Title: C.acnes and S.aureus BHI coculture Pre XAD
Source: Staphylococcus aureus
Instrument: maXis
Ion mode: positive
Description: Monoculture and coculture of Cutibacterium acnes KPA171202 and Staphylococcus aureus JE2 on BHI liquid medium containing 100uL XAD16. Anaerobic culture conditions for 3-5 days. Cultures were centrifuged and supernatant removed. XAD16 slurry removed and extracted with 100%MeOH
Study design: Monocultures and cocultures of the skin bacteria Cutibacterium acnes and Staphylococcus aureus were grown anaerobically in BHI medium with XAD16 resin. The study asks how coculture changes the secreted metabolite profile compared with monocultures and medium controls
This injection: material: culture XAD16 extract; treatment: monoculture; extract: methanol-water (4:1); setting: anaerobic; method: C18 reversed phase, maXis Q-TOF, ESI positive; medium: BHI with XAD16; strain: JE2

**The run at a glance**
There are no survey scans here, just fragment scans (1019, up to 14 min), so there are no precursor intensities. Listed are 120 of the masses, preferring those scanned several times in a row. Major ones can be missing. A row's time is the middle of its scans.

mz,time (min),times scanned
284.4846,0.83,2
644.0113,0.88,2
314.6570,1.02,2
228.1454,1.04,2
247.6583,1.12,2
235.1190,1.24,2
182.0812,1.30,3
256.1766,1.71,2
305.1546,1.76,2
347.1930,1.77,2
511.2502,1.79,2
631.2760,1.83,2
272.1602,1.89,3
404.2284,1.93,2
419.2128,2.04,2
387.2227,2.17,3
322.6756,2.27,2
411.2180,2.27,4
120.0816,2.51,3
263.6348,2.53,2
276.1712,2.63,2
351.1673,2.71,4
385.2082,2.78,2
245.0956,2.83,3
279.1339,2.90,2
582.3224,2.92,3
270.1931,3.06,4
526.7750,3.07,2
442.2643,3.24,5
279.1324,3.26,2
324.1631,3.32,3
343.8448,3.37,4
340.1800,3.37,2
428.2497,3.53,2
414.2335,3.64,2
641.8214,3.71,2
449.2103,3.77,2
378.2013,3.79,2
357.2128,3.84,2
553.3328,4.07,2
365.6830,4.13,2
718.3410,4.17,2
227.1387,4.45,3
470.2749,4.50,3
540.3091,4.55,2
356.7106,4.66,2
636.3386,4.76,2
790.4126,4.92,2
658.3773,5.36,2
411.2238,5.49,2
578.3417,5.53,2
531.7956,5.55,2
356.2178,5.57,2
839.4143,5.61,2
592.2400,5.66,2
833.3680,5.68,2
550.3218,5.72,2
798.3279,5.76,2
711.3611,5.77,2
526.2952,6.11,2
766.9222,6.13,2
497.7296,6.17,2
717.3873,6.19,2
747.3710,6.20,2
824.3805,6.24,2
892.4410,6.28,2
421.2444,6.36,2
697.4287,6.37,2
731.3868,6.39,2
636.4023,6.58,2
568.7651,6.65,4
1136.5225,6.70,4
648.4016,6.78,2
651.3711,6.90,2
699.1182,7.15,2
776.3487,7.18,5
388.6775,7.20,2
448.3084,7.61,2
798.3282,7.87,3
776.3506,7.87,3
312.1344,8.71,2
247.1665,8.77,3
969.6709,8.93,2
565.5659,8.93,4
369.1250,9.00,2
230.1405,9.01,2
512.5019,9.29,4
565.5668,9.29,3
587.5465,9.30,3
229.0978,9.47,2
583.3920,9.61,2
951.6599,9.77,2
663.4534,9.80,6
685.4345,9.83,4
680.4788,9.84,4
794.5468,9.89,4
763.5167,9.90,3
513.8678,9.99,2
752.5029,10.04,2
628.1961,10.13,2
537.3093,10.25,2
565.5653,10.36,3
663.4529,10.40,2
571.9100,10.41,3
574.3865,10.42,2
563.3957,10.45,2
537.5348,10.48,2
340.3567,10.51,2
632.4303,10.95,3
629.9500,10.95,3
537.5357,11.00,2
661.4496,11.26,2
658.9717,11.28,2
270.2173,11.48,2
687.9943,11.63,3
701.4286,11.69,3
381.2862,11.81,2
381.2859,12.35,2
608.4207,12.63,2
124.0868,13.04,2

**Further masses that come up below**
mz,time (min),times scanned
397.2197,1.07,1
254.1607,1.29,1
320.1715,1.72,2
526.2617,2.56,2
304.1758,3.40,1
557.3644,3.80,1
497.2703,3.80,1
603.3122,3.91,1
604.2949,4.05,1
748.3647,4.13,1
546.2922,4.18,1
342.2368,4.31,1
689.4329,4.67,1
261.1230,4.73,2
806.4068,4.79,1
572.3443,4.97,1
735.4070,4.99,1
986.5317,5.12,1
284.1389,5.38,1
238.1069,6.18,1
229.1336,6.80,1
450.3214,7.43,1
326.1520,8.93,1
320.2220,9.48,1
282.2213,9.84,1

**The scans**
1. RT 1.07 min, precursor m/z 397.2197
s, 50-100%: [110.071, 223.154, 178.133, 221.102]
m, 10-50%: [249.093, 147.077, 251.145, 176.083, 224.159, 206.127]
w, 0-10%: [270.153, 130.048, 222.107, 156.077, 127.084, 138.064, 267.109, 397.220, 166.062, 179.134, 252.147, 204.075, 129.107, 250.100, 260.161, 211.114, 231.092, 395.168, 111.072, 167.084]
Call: [M+H]+ of C17H28N6O5; a weak lead is CC(C)CC(NC(=O)C(N)Cc1cnc[nH]1)C(=O)NC(CCC(N)=O)C(=O)O or something close to it.
Fragment ions: 397.220 = C17H29N6O5+ (precursor) | 267.109 = C11H15N4O4+ | 260.161 = C11H22N3O4+ | 249.093 = C6H13N6O5+ | 223.154 = C10H23O5+ | 221.102 = C10H13N4O2+ | 178.133 = C10H16N3+ | 176.083 = C11H12O2+• | 166.062 = C7H8N3O2+ | 156.077 = C6H10N3O2+ | 147.077 = C5H11N2O3+ | 110.071 = C5H8N3+
Chance of each structure for C17H28N6O5 [M+H]+: CC(C)CC(NC(=O)C(N)Cc1cnc[nH]1)C(=O)NC(CCC(N)=O)C(=O)O: 0.10 | CCC(C)C(NC(=O)C(N)Cc1cnc[nH]1)C(=O)NC(CCC(N)=O)C(=O)O: 0.04 | other: 0.86

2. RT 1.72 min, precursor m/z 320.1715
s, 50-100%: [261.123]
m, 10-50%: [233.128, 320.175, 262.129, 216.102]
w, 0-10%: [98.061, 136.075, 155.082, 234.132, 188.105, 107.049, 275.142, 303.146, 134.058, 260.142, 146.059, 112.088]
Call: [M+H]+ of C15H21N5O3; a weak lead is N=C(N)NCCCC1NC(=O)C(Cc2ccc(O)cc2)NC1=O or something close to it.
Fragment ions: 320.175 = C15H22N5O3+ (precursor) | 303.146 = C15H19N4O3+ loss of NH3 | 261.123 = C14H17N2O3+ loss of CH5N3 | 233.128 = C13H17N2O2+ loss of C2H5N3O | 216.102 = C13H14NO2+ | 155.082 = C7H11N2O2+ | 107.049 = C7H7O+ | 98.061 = C5H8NO+

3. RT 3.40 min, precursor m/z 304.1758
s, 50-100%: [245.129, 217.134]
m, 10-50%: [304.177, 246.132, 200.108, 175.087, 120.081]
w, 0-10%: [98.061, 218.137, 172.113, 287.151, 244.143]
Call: [M+H]+ of C15H21N5O2; probably N=C(N)NCCCC1NC(=O)C(Cc2ccccc2)NC1=O or a near isomer. Class: Carboxylic acids and derivatives.
Fragment ions: 304.177 = C15H22N5O2+ (precursor) | 287.151 = C15H19N4O2+ loss of NH3 | 245.129 = C14H17N2O2+ loss of CH5N3 | 217.134 = C13H17N2O+ loss of C2H5N3O | 200.108 = C13H14NO+ | 175.087 = C10H11N2O+ | 120.081 = C8H10N+ | 98.061 = C5H8NO+

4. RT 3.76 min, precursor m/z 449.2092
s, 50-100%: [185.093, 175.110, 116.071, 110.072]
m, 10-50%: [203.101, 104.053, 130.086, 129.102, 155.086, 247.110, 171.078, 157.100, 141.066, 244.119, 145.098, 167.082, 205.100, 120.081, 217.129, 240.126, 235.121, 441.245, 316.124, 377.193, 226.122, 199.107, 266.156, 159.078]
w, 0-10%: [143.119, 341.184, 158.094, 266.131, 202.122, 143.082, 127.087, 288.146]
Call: [M+H]+ of C18H32N4O7S; a weak lead is CSCCC(NC(=O)C(NC(=O)C(N)C(C)O)C(C)O)C(=O)N1CCCC1C(=O)O or something close to it.
Fragment ions: 316.124 = C17H20N2O2S+• | 266.156 = C15H24NOS+ | 266.131 = C13H20N3OS+ | 244.119 = C14H16N2O2+• | 240.126 = C9H22NO4S+ | 235.121 = C8H19N4O2S+ | 217.129 = C8H17N4O3+ | 205.100 = C8H17N2O2S+ | 202.122 = C13H16NO+ | 199.107 = C9H15N2O3+ | 185.093 = C8H13N2O3+ | 175.110 = C10H13N3+• | 167.082 = C8H11N2O2+ | 155.086 = C12H11+ | 145.098 = C6H13N2O2+ | 143.082 = C6H11N2O2+ | 141.066 = C6H9N2O2+ | 130.086 = C6H12NO2+ | 129.102 = C6H13N2O+ | 127.087 = C6H11N2O+ | 120.081 = C8H10N+ | 116.071 = C5H10NO2+ | 110.072 = C5H8N3+ | 104.053 = C4H10NS+

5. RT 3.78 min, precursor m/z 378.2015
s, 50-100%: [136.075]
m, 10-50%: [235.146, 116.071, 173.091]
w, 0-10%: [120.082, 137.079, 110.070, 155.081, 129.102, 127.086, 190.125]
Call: [M+H]+ of C19H27N3O5; probably Tyr-Val-Pro, CC(C)C(NC(=O)C(N)Cc1ccc(O)cc1)C(=O)N1CCCC1C(=O)O or a near isomer.
Fragment ions: 173.091 = C7H13N2O3+ | 155.081 = C7H11N2O2+ | 136.075 = C8H10NO+ | 129.102 = C6H13N2O+ | 127.086 = C6H11N2O+ | 116.071 = C5H10NO2+ | 110.070 = C5H8N3+

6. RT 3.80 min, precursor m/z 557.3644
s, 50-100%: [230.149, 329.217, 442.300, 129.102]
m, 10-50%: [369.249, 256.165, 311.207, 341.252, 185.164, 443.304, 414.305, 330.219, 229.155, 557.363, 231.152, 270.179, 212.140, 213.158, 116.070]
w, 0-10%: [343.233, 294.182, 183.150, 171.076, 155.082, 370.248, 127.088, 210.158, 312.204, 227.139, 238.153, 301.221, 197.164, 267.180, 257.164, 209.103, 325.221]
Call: [M+H]+ of C26H48N6O7; a weak lead is CCC(C)C(NC(=O)C(NC(=O)C(CCCCN)NC(=O)C(N)C(C)O)C(C)C)C(=O)N1CCCC1C(=O)O or something close to it.
Fragment ions: 557.363 = C26H49N6O7+ (precursor) | 369.249 = C18H33N4O4+ | 343.233 = C16H31N4O4+ | 341.252 = C12H33N6O5+ | 329.217 = C15H29N4O4+ | 325.221 = C15H33O7+ | 294.182 = C15H24N3O3+ | 270.179 = C11H22N6O2+• | 257.164 = C16H21N2O+ | 256.165 = C12H22N3O3+ | 229.155 = C11H21N2O3+ | 227.139 = C11H19N2O3+ | 212.140 = C10H18N3O2+ | 197.164 = C11H21N2O+ | 185.164 = C10H21N2O+ | 183.150 = C10H19N2O+ | 171.076 = C7H11N2O3+ | 155.082 = C7H11N2O2+ | 129.102 = C6H13N2O+ | 116.070 = C5H10NO2+
Chance of each structure for C26H48N6O7 [M+H]+: CCC(C)C(NC(=O)C(NC(=O)C(CCCCN)NC(=O)C(N)C(C)O)C(C)C)C(=O)N1CCCC1C(=O)O: 0.37 | other: 0.63

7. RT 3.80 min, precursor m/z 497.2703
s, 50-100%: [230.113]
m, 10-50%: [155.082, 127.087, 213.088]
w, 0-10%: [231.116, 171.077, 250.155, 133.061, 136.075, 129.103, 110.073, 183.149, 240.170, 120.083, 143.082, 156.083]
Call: [M+H]+ of C22H36N6O7; a weak lead is CCC(C)C(NC(=O)C1CCCN1C(=O)CN)C(=O)N1CCCC1C(=O)NC(CC(N)=O)C(=O)O or something close to it.
Fragment ions: 250.155 = C13H20N3O2+ | 230.113 = C9H16N3O4+ | 171.077 = C7H11N2O3+ | 155.082 = C7H11N2O2+ | 136.075 = C8H10NO+ | 133.061 = C4H9N2O3+ | 127.087 = C6H11N2O+
Chance of each structure for C22H36N6O7 [M+H]+: CCC(C)C(NC(=O)C1CCCN1C(=O)CN)C(=O)N1CCCC1C(=O)NC(CC(N)=O)C(=O)O: 0.22 | CC(C)CC(NC(=O)C1CCCN1C(=O)CN)C(=O)N1CCCC1C(=O)NC(CC(N)=O)C(=O)O (in silico): 0.06 | other: 0.72

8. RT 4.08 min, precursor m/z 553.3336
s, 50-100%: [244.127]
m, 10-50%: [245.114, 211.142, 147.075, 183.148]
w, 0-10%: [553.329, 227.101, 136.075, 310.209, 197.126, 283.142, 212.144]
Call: [M+H]+ of C26H44N6O7; a weak lead is CC(C)CC(N)C(=O)N1CCCC1C(=O)NC(C(=O)N1CCCC1C(=O)NC(CCC(N)=O)C(=O)O)C(C)C or something close to it.
Fragment ions: 553.329 = C26H45N6O7+ (precursor) | 244.127 = C8H16N6O3+• | 211.142 = C9H17N5O+• | 136.075 = C8H10NO+

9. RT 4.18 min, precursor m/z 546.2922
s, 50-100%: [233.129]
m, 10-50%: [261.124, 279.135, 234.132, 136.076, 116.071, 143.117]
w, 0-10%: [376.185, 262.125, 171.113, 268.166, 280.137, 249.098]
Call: [M+H]+ of C27H39N5O7; a weak lead is CC(N)C(=O)NC(C(=O)N1CCCC1C(=O)NC(Cc1ccc(O)cc1)C(=O)N1CCCC1C(=O)O)C(C)C or something close to it.
Fragment ions: 376.185 = C19H26N3O5+ | 279.135 = C14H19N2O4+ | 268.166 = C13H22N3O3+ | 261.124 = C14H17N2O3+ | 233.129 = C13H17N2O2+ | 171.113 = C8H15N2O2+ | 143.117 = C7H15N2O+ | 136.076 = C8H10NO+ | 116.071 = C5H10NO2+

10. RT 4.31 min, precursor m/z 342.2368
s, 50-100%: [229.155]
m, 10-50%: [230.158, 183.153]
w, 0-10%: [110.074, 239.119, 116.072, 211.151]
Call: [M+H]+ of C17H31N3O4; a weak lead is diprotin A, CCC(C)C(N)C(=O)N1CCCC1C(=O)NC(C(=O)O)C(C)CC or something close to it. This scan alone may not settle the call.
Fragment ions: 229.155 = C11H21N2O3+

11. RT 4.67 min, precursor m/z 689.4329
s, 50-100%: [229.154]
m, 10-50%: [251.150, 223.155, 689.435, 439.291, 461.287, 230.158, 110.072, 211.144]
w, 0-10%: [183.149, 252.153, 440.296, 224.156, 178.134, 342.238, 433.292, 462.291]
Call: [M+H]+ of C34H56N8O7; a weak lead is CC(C)CC(NC(=O)C1CCCN1C(=O)C(CC(C)C)NC(=O)C1CCCN1C(=O)C(CC(C)C)NC(=O)C(N)Cc1cnc[nH]1)C(=O)O or something close to it.
Fragment ions: 689.435 = C34H57N8O7+ (precursor) | 461.287 = C23H37N6O4+ | 229.154 = C11H21N2O3+ | 211.144 = C11H19N2O2+ | 183.149 = C10H19N2O+ | 178.134 = C10H16N3+ | 110.072 = C5H8N3+
Chance of each structure for C34H56N8O7 [M+H]+: CC(C)CC(NC(=O)C1CCCN1C(=O)C(CC(C)C)NC(=O)C1CCCN1C(=O)C(CC(C)C)NC(=O)C(N)Cc1cnc[nH]1)C(=O)O: 0.31 | CC(C)CC(N)C(=O)NC(Cc1cnc[nH]1)C(=O)NC(CC(C)C)C(=O)N1CCCC1C(=O)NC(CC(C)C)C(=O)N1CCCC1C(=O)O: 0.04 | other: 0.65

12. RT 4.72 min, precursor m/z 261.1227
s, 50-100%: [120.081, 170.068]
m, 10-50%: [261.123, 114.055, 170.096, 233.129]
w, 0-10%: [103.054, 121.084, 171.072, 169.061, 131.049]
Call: Level 3: C14H16N2O3 | [M+H]+ | cyclo(Phe-4-Hyp) or isomer | O=C1NC(Cc2ccccc2)C(=O)N2CC(O)CC12.
Fragment ions: 261.123 = C14H17N2O3+ (precursor) | 233.129 = C13H17N2O2+ loss of CO | 170.068 = C7H10N2O3+• | 131.049 = C9H7O+ | 120.081 = C8H10N+ | 114.055 = C5H8NO2+ | 103.054 = C8H7+

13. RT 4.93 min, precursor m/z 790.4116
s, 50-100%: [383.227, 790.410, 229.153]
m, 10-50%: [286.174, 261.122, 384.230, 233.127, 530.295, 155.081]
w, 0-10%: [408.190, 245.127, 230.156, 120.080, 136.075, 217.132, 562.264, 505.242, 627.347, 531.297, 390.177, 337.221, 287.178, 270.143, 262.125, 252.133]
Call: [M+H]+ of C41H55N7O9; probably CCC(C)C(NC(=O)C1CCCN1C(=O)CNC(=O)C1CCCN1C(=O)C(Cc1ccccc1)NC(=O)C1CCCN1C(=O)C(N)Cc1ccc(O)cc1)C(=O)O or a near isomer.
Fragment ions: 790.410 = C41H56N7O9+ (precursor) | 627.347 = C39H43N6O2+ | 286.174 = C11H22N6O3+• | 155.081 = C7H11N2O2+ | 136.075 = C8H10NO+ | 120.080 = C8H10N+

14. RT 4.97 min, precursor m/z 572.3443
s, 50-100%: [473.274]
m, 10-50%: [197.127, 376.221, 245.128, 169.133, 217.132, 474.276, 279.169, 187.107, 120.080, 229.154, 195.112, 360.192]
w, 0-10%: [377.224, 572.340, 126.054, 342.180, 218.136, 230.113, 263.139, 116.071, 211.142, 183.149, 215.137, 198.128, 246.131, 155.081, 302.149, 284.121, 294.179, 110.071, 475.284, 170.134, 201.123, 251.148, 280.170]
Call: [M+H]+ of C30H45N5O6; a weak lead is CC(C)CC(NC(=O)C(Cc1ccccc1)NC(=O)C1CCCN1C(=O)C1CCCN1C(=O)C(N)C(C)C)C(=O)O or something close to it. Class: Polypeptides.
Fragment ions: 572.340 = C30H46N5O6+ (precursor) | 473.274 = C25H37N4O5+ loss of C5H9NO | 376.221 = C15H30N5O6+ | 360.192 = C19H26N3O4+ | 342.180 = C19H24N3O3+ | 302.149 = C16H20N3O3+ | 279.169 = C15H23N2O3+ | 263.139 = C14H19N2O3+ | 245.128 = C14H17N2O2+ | 230.113 = C9H16N3O4+ | 229.154 = C11H21N2O3+ | 217.132 = C11H15N5+• | 201.123 = C9H17N2O3+ | 197.127 = C8H15N5O+• | 195.112 = C10H15N2O2+ | 187.107 = C8H15N2O3+ | 183.149 = C10H19N2O+ | 169.133 = C9H17N2O+ | 155.081 = C7H11N2O2+ | 126.054 = C6H8NO2+ | 120.080 = C8H10N+ | 116.071 = C5H10NO2+ | 110.071 = C5H8N3+
Chance of each structure for C30H45N5O6 [M+H]+: CC(C)CC(NC(=O)C(Cc1ccccc1)NC(=O)C1CCCN1C(=O)C1CCCN1C(=O)C(N)C(C)C)C(=O)O: 0.30 | CCC(C)C(NC(=O)C(Cc1ccccc1)NC(=O)C1CCCN1C(=O)C1CCCN1C(=O)C(N)C(C)C)C(=O)O (in silico): 0.03 | other: 0.67

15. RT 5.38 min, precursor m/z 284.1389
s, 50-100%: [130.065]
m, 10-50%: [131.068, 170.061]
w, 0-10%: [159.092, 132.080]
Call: Putatively cyclo(L-Trp-L-Pro) (C16H17N3O2, [M+H]+): O=C1NC(Cc2c[nH]c3ccccc23)C(=O)N2CCCC12.
Fragment ions: 170.061 = C11H8NO+ | 159.092 = C10H11N2+ tryptophan immonium | 132.080 = C9H10N+ | 130.065 = C9H8N+ indolylmethyl (quinolinium)

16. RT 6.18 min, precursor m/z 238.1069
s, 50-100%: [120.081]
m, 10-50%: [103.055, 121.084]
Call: Best structure, with high confidence: N-lactoyl-phenylalanine, CC(O)C(=O)NC(Cc1ccccc1)C(=O)O (C12H15NO4, [M+H]+).
Fragment ions: 120.081 = C8H10N+ phenylalanine immonium | 103.055 = C8H7+
Chance of each structure for C12H15NO4 [M+H]+: N-lactoyl-phenylalanine, CC(O)C(=O)NC(Cc1ccccc1)C(=O)O: 0.92 | other: 0.08

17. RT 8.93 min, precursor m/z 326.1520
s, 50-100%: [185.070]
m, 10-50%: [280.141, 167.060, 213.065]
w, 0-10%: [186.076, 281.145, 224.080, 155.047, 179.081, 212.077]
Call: [M+H]+ of C18H19N3O3; a weak lead is CC(C)CC(NC(=O)c1cc2c(cn1)[nH]c1ccccc12)C(=O)O or something close to it.
Fragment ions: 213.065 = C12H9N2O2+ | 185.070 = C11H9N2O+ | 167.060 = C11H7N2+

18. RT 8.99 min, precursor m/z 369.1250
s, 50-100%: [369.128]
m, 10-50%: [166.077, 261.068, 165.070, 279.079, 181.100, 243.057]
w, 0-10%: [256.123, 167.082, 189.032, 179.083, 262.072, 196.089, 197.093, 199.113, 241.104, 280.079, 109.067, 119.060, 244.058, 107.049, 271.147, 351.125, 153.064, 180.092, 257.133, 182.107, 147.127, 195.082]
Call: Tentative: Tris(4-methylphenyl) phosphate (C21H21O4P, [M+H]+), Cc1ccc(OP(=O)(Oc2ccc(C)cc2)Oc2ccc(C)cc2)cc1, or a close isomer. Alternative with the same formula: Tri-m-Tolyl Phosphate (Cc1cccc(OP(=O)(Oc2cccc(C)c2)Oc2cccc(C)c2)c1).
Fragment ions: 369.128 = C21H22O4P+ (precursor) | 279.079 = C14H16O4P+ loss of C7H6 | 271.147 = C21H19+ loss of H3PO4 | 261.068 = C14H14O3P+ | 256.123 = C20H16+• | 189.032 = C7H10O4P+ | 166.077 = C13H10+• | 165.070 = C13H9+ | 107.049 = C7H7O+

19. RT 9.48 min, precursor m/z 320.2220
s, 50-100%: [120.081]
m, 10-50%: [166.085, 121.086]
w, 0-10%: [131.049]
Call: Level 2: Phe-C10:0 | C19H29NO3 | [M+H]+ | CCCCCCCCCC(=O)NC(Cc1ccccc1)C(=O)O.
Fragment ions: 166.085 = C9H12NO2+ | 131.049 = C9H7O+ | 120.081 = C8H10N+ phenylalanine immonium

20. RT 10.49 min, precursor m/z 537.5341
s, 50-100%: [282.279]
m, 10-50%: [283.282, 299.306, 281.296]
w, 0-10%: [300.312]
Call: [M+H]+ of C34H68N2O2; a weak lead is N-[2-(hexadecanoylamino)ethyl]hexadecanamide, CCCCCCCCCCCCCCCC(=O)NCCNC(=O)CCCCCCCCCCCCCCC or something close to it. Class: Fatty Acyls.
Fragment ions: 299.306 = C18H39N2O+ | 282.279 = C18H36NO+ | 281.296 = C18H37N2+

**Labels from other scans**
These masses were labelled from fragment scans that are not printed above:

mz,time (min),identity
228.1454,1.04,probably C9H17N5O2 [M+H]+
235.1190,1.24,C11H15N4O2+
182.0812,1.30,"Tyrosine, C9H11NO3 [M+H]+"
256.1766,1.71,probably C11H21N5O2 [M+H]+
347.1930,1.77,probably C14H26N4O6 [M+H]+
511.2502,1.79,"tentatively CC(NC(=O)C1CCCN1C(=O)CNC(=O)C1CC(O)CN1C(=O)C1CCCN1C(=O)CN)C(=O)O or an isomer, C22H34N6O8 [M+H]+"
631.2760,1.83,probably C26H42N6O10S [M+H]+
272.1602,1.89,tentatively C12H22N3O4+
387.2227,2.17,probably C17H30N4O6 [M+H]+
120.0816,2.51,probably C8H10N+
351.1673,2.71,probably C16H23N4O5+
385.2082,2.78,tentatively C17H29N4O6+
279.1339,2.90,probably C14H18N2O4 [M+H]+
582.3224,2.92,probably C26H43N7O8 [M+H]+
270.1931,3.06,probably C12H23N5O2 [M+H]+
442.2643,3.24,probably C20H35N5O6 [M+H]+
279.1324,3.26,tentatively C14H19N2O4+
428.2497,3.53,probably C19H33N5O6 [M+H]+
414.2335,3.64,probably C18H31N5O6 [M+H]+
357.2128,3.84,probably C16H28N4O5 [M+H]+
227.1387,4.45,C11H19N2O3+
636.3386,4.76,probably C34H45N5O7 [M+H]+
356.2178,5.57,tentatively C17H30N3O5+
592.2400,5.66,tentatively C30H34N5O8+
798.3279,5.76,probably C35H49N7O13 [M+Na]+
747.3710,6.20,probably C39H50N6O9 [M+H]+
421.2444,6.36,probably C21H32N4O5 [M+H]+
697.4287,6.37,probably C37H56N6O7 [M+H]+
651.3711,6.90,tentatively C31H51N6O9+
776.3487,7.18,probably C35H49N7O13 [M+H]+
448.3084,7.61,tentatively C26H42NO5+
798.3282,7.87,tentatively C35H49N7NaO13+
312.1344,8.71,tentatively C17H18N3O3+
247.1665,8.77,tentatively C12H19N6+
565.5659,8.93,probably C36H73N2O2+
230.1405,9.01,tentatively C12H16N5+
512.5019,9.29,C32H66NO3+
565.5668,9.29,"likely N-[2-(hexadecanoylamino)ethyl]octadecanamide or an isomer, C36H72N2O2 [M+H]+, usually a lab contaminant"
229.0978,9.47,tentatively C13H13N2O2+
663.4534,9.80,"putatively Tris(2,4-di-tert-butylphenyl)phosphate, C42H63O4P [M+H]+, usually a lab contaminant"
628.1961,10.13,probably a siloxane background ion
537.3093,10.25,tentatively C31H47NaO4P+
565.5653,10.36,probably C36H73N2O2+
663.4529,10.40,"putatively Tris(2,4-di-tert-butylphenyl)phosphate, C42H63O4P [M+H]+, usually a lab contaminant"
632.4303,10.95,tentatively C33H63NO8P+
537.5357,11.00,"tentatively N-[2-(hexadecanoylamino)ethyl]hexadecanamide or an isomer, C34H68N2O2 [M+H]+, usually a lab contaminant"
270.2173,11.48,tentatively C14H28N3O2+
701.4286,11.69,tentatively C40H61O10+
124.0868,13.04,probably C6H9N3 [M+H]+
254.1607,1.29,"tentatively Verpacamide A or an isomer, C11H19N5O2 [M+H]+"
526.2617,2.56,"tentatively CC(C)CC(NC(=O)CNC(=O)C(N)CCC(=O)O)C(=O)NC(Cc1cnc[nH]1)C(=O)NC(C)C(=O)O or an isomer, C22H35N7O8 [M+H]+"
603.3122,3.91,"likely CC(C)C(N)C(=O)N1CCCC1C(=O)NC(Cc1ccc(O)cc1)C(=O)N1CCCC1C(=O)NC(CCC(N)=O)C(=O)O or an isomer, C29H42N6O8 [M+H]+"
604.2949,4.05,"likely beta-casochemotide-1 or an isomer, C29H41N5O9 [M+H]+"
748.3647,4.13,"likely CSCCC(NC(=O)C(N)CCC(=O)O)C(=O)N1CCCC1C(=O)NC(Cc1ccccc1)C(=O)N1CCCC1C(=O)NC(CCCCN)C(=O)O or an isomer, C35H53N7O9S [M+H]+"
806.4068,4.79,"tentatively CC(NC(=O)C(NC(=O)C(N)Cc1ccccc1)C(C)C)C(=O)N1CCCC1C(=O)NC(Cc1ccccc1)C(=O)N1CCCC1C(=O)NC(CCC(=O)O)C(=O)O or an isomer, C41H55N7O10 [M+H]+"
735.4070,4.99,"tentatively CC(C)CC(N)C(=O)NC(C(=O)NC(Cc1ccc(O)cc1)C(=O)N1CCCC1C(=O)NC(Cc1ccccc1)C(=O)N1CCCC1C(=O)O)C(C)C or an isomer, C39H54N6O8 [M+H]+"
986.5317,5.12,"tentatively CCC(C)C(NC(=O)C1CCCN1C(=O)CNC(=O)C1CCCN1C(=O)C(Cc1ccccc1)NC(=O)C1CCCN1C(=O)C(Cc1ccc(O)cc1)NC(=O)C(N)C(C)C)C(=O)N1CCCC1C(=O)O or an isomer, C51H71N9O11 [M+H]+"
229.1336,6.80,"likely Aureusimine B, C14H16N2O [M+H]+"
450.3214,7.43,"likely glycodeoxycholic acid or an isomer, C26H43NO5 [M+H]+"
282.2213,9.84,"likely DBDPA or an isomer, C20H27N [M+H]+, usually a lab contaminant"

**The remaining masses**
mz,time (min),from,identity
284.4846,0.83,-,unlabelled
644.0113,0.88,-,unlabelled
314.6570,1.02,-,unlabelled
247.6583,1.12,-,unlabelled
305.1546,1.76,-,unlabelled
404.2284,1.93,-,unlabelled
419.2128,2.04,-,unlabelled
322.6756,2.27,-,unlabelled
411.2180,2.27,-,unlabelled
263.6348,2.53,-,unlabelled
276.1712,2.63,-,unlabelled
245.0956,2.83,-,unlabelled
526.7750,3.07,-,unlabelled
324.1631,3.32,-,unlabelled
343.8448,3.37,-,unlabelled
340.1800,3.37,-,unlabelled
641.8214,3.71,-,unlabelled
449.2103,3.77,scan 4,"tentatively CSCCC(NC(=O)C(NC(=O)C(N)C(C)O)C(C)O)C(=O)N1CCCC1C(=O)O or an isomer, C18H32N4O7S [M+H]+"
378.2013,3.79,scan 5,"likely Tyr-Val-Pro or an isomer, C19H27N3O5 [M+H]+"
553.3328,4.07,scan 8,"tentatively CC(C)CC(N)C(=O)N1CCCC1C(=O)NC(C(=O)N1CCCC1C(=O)NC(CCC(N)=O)C(=O)O)C(C)C or an isomer, C26H44N6O7 [M+H]+"
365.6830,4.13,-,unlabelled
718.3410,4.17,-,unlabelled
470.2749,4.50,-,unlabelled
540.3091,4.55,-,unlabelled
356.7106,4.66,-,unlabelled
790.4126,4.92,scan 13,"likely CCC(C)C(NC(=O)C1CCCN1C(=O)CNC(=O)C1CCCN1C(=O)C(Cc1ccccc1)NC(=O)C1CCCN1C(=O)C(N)Cc1ccc(O)cc1)C(=O)O or an isomer, C41H55N7O9 [M+H]+"
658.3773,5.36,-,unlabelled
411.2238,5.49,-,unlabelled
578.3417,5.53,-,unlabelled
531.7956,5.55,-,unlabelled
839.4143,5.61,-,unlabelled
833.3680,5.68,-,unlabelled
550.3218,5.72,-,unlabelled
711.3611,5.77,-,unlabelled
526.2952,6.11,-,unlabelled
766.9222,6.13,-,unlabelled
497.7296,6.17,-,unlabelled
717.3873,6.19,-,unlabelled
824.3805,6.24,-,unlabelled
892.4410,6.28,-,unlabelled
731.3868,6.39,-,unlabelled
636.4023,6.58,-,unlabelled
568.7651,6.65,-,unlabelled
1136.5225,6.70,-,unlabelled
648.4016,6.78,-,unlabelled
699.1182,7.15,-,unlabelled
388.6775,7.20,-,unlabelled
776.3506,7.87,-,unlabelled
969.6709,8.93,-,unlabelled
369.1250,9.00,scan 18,"tentatively Tris(4-methylphenyl) phosphate or an isomer, C21H21O4P [M+H]+, usually a lab contaminant"
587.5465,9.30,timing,"probably [M+Na]+ of the molecule that gives 565.5668 (likely N-[2-(hexadecanoylamino)ethyl]octadecanamide or an isomer), usually a lab contaminant"
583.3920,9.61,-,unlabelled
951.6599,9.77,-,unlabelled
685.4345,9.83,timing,"probably [M+Na]+ of the molecule that gives 663.4534 (putatively Tris(2,4-di-tert-butylphenyl)phosphate), usually a lab contaminant"
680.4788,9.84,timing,"probably [M+NH4]+ of the molecule that gives 663.4534 (putatively Tris(2,4-di-tert-butylphenyl)phosphate), usually a lab contaminant"
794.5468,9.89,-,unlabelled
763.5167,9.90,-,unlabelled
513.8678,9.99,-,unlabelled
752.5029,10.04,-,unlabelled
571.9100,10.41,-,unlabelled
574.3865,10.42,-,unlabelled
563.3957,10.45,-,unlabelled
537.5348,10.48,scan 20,"tentatively N-[2-(hexadecanoylamino)ethyl]hexadecanamide or an isomer, C34H68N2O2 [M+H]+, usually a lab contaminant"
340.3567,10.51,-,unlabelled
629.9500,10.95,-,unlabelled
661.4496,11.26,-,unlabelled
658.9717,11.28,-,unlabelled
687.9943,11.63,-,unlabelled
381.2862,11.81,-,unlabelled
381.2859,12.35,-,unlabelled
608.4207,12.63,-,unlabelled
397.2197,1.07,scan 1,"tentatively CC(C)CC(NC(=O)C(N)Cc1cnc[nH]1)C(=O)NC(CCC(N)=O)C(=O)O or an isomer, C17H28N6O5 [M+H]+"
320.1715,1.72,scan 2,"tentatively N=C(N)NCCCC1NC(=O)C(Cc2ccc(O)cc2)NC1=O or an isomer, C15H21N5O3 [M+H]+"
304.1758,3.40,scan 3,"likely N=C(N)NCCCC1NC(=O)C(Cc2ccccc2)NC1=O or an isomer, C15H21N5O2 [M+H]+"
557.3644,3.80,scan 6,"tentatively CCC(C)C(NC(=O)C(NC(=O)C(CCCCN)NC(=O)C(N)C(C)O)C(C)C)C(=O)N1CCCC1C(=O)O or an isomer, C26H48N6O7 [M+H]+"
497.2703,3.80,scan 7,"tentatively CCC(C)C(NC(=O)C1CCCN1C(=O)CN)C(=O)N1CCCC1C(=O)NC(CC(N)=O)C(=O)O or an isomer, C22H36N6O7 [M+H]+"
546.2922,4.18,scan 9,"tentatively CC(N)C(=O)NC(C(=O)N1CCCC1C(=O)NC(Cc1ccc(O)cc1)C(=O)N1CCCC1C(=O)O)C(C)C or an isomer, C27H39N5O7 [M+H]+"
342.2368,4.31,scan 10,"tentatively diprotin A or an isomer, C17H31N3O4 [M+H]+"
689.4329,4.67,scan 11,"tentatively CC(C)CC(NC(=O)C1CCCN1C(=O)C(CC(C)C)NC(=O)C1CCCN1C(=O)C(CC(C)C)NC(=O)C(N)Cc1cnc[nH]1)C(=O)O or an isomer, C34H56N8O7 [M+H]+"
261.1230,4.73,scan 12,"tentatively cyclo(Phe-4-Hyp) or an isomer, C14H16N2O3 [M+H]+"
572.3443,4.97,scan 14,"tentatively CC(C)CC(NC(=O)C(Cc1ccccc1)NC(=O)C1CCCN1C(=O)C1CCCN1C(=O)C(N)C(C)C)C(=O)O or an isomer, C30H45N5O6 [M+H]+"
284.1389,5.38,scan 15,"putatively cyclo(L-Trp-L-Pro), C16H17N3O2 [M+H]+"
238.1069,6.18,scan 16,"N-lactoyl-phenylalanine, C12H15NO4 [M+H]+"
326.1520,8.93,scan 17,"tentatively CC(C)CC(NC(=O)c1cc2c(cn1)[nH]c1ccccc12)C(=O)O or an isomer, C18H19N3O3 [M+H]+"
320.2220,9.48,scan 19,"putatively Phe-C10:0, C19H29NO3 [M+H]+"

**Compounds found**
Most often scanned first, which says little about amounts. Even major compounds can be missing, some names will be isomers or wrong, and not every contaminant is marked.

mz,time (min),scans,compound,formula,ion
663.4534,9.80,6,"putatively Tris(2,4-di-tert-butylphenyl)phosphate, usually a lab contaminant",C42H63O4P,[M+H]+
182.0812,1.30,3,Tyrosine,C9H11NO3,[M+H]+
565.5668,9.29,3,"likely N-[2-(hexadecanoylamino)ethyl]octadecanamide or an isomer, usually a lab contaminant",C36H72N2O2,[M+H]+
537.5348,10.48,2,"tentatively N-[2-(hexadecanoylamino)ethyl]hexadecanamide or an isomer, usually a lab contaminant",C34H68N2O2,[M+H]+
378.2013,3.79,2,likely Tyr-Val-Pro or an isomer,C19H27N3O5,[M+H]+
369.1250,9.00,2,"tentatively Tris(4-methylphenyl) phosphate or an isomer, usually a lab contaminant",C21H21O4P,[M+H]+
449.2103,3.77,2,tentatively CSCCC(NC(=O)C(NC(=O)C(N)C(C)O)C(C)O)C(=O)N1CCCC1C(=O)O or an isomer,C18H32N4O7S,[M+H]+
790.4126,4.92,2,likely CCC(C)C(NC(=O)C1CCCN1C(=O)CNC(=O)C1CCCN1C(=O)C(Cc1ccccc1)NC(=O)C1CCCN1C(=O)C(N)Cc1ccc(O)cc1)C(=O)O or an isomer,C41H55N7O9,[M+H]+
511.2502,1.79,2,tentatively CC(NC(=O)C1CCCN1C(=O)CNC(=O)C1CC(O)CN1C(=O)C1CCCN1C(=O)CN)C(=O)O or an isomer,C22H34N6O8,[M+H]+
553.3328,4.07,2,tentatively CC(C)CC(N)C(=O)N1CCCC1C(=O)NC(C(=O)N1CCCC1C(=O)NC(CCC(N)=O)C(=O)O)C(C)C or an isomer,C26H44N6O7,[M+H]+
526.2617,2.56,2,tentatively CC(C)CC(NC(=O)CNC(=O)C(N)CCC(=O)O)C(=O)NC(Cc1cnc[nH]1)C(=O)NC(C)C(=O)O or an isomer,C22H35N7O8,[M+H]+
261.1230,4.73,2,tentatively cyclo(Phe-4-Hyp) or an isomer,C14H16N2O3,[M+H]+
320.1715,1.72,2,tentatively N=C(N)NCCCC1NC(=O)C(Cc2ccc(O)cc2)NC1=O or an isomer,C15H21N5O3,[M+H]+
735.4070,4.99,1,tentatively CC(C)CC(N)C(=O)NC(C(=O)NC(Cc1ccc(O)cc1)C(=O)N1CCCC1C(=O)NC(Cc1ccccc1)C(=O)N1CCCC1C(=O)O)C(C)C or an isomer,C39H54N6O8,[M+H]+
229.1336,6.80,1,likely Aureusimine B,C14H16N2O,[M+H]+
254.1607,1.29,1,tentatively Verpacamide A or an isomer,C11H19N5O2,[M+H]+
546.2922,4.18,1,tentatively CC(N)C(=O)NC(C(=O)N1CCCC1C(=O)NC(Cc1ccc(O)cc1)C(=O)N1CCCC1C(=O)O)C(C)C or an isomer,C27H39N5O7,[M+H]+
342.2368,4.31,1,tentatively diprotin A or an isomer,C17H31N3O4,[M+H]+
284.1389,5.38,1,putatively cyclo(L-Trp-L-Pro),C16H17N3O2,[M+H]+
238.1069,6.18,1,N-lactoyl-phenylalanine,C12H15NO4,[M+H]+
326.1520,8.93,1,tentatively CC(C)CC(NC(=O)c1cc2c(cn1)[nH]c1ccccc12)C(=O)O or an isomer,C18H19N3O3,[M+H]+
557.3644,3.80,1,tentatively CCC(C)C(NC(=O)C(NC(=O)C(CCCCN)NC(=O)C(N)C(C)O)C(C)C)C(=O)N1CCCC1C(=O)O or an isomer,C26H48N6O7,[M+H]+
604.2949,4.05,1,likely beta-casochemotide-1 or an isomer,C29H41N5O9,[M+H]+
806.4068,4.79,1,tentatively CC(NC(=O)C(NC(=O)C(N)Cc1ccccc1)C(C)C)C(=O)N1CCCC1C(=O)NC(Cc1ccccc1)C(=O)N1CCCC1C(=O)NC(CCC(=O)O)C(=O)O or an isomer,C41H55N7O10,[M+H]+
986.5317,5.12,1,tentatively CCC(C)C(NC(=O)C1CCCN1C(=O)CNC(=O)C1CCCN1C(=O)C(Cc1ccccc1)NC(=O)C1CCCN1C(=O)C(Cc1ccc(O)cc1)NC(=O)C(N)C(C)C)C(=O)N1CCCC1C(=O)O or an isomer,C51H71N9O11,[M+H]+
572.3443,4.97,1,tentatively CC(C)CC(NC(=O)C(Cc1ccccc1)NC(=O)C1CCCN1C(=O)C1CCCN1C(=O)C(N)C(C)C)C(=O)O or an isomer,C30H45N5O6,[M+H]+
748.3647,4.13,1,likely CSCCC(NC(=O)C(N)CCC(=O)O)C(=O)N1CCCC1C(=O)NC(Cc1ccccc1)C(=O)N1CCCC1C(=O)NC(CCCCN)C(=O)O or an isomer,C35H53N7O9S,[M+H]+
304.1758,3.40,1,likely N=C(N)NCCCC1NC(=O)C(Cc2ccccc2)NC1=O or an isomer,C15H21N5O2,[M+H]+
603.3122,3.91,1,likely CC(C)C(N)C(=O)N1CCCC1C(=O)NC(Cc1ccc(O)cc1)C(=O)N1CCCC1C(=O)NC(CCC(N)=O)C(=O)O or an isomer,C29H42N6O8,[M+H]+
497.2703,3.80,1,tentatively CCC(C)C(NC(=O)C1CCCN1C(=O)CN)C(=O)N1CCCC1C(=O)NC(CC(N)=O)C(=O)O or an isomer,C22H36N6O7,[M+H]+
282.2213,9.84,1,"likely DBDPA or an isomer, usually a lab contaminant",C20H27N,[M+H]+
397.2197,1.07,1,tentatively CC(C)CC(NC(=O)C(N)Cc1cnc[nH]1)C(=O)NC(CCC(N)=O)C(=O)O or an isomer,C17H28N6O5,[M+H]+
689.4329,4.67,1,tentatively CC(C)CC(NC(=O)C1CCCN1C(=O)C(CC(C)C)NC(=O)C1CCCN1C(=O)C(CC(C)C)NC(=O)C(N)Cc1cnc[nH]1)C(=O)O or an isomer,C34H56N8O7,[M+H]+
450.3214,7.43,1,likely glycodeoxycholic acid or an isomer,C26H43NO5,[M+H]+
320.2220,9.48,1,putatively Phe-C10:0,C19H29NO3,[M+H]+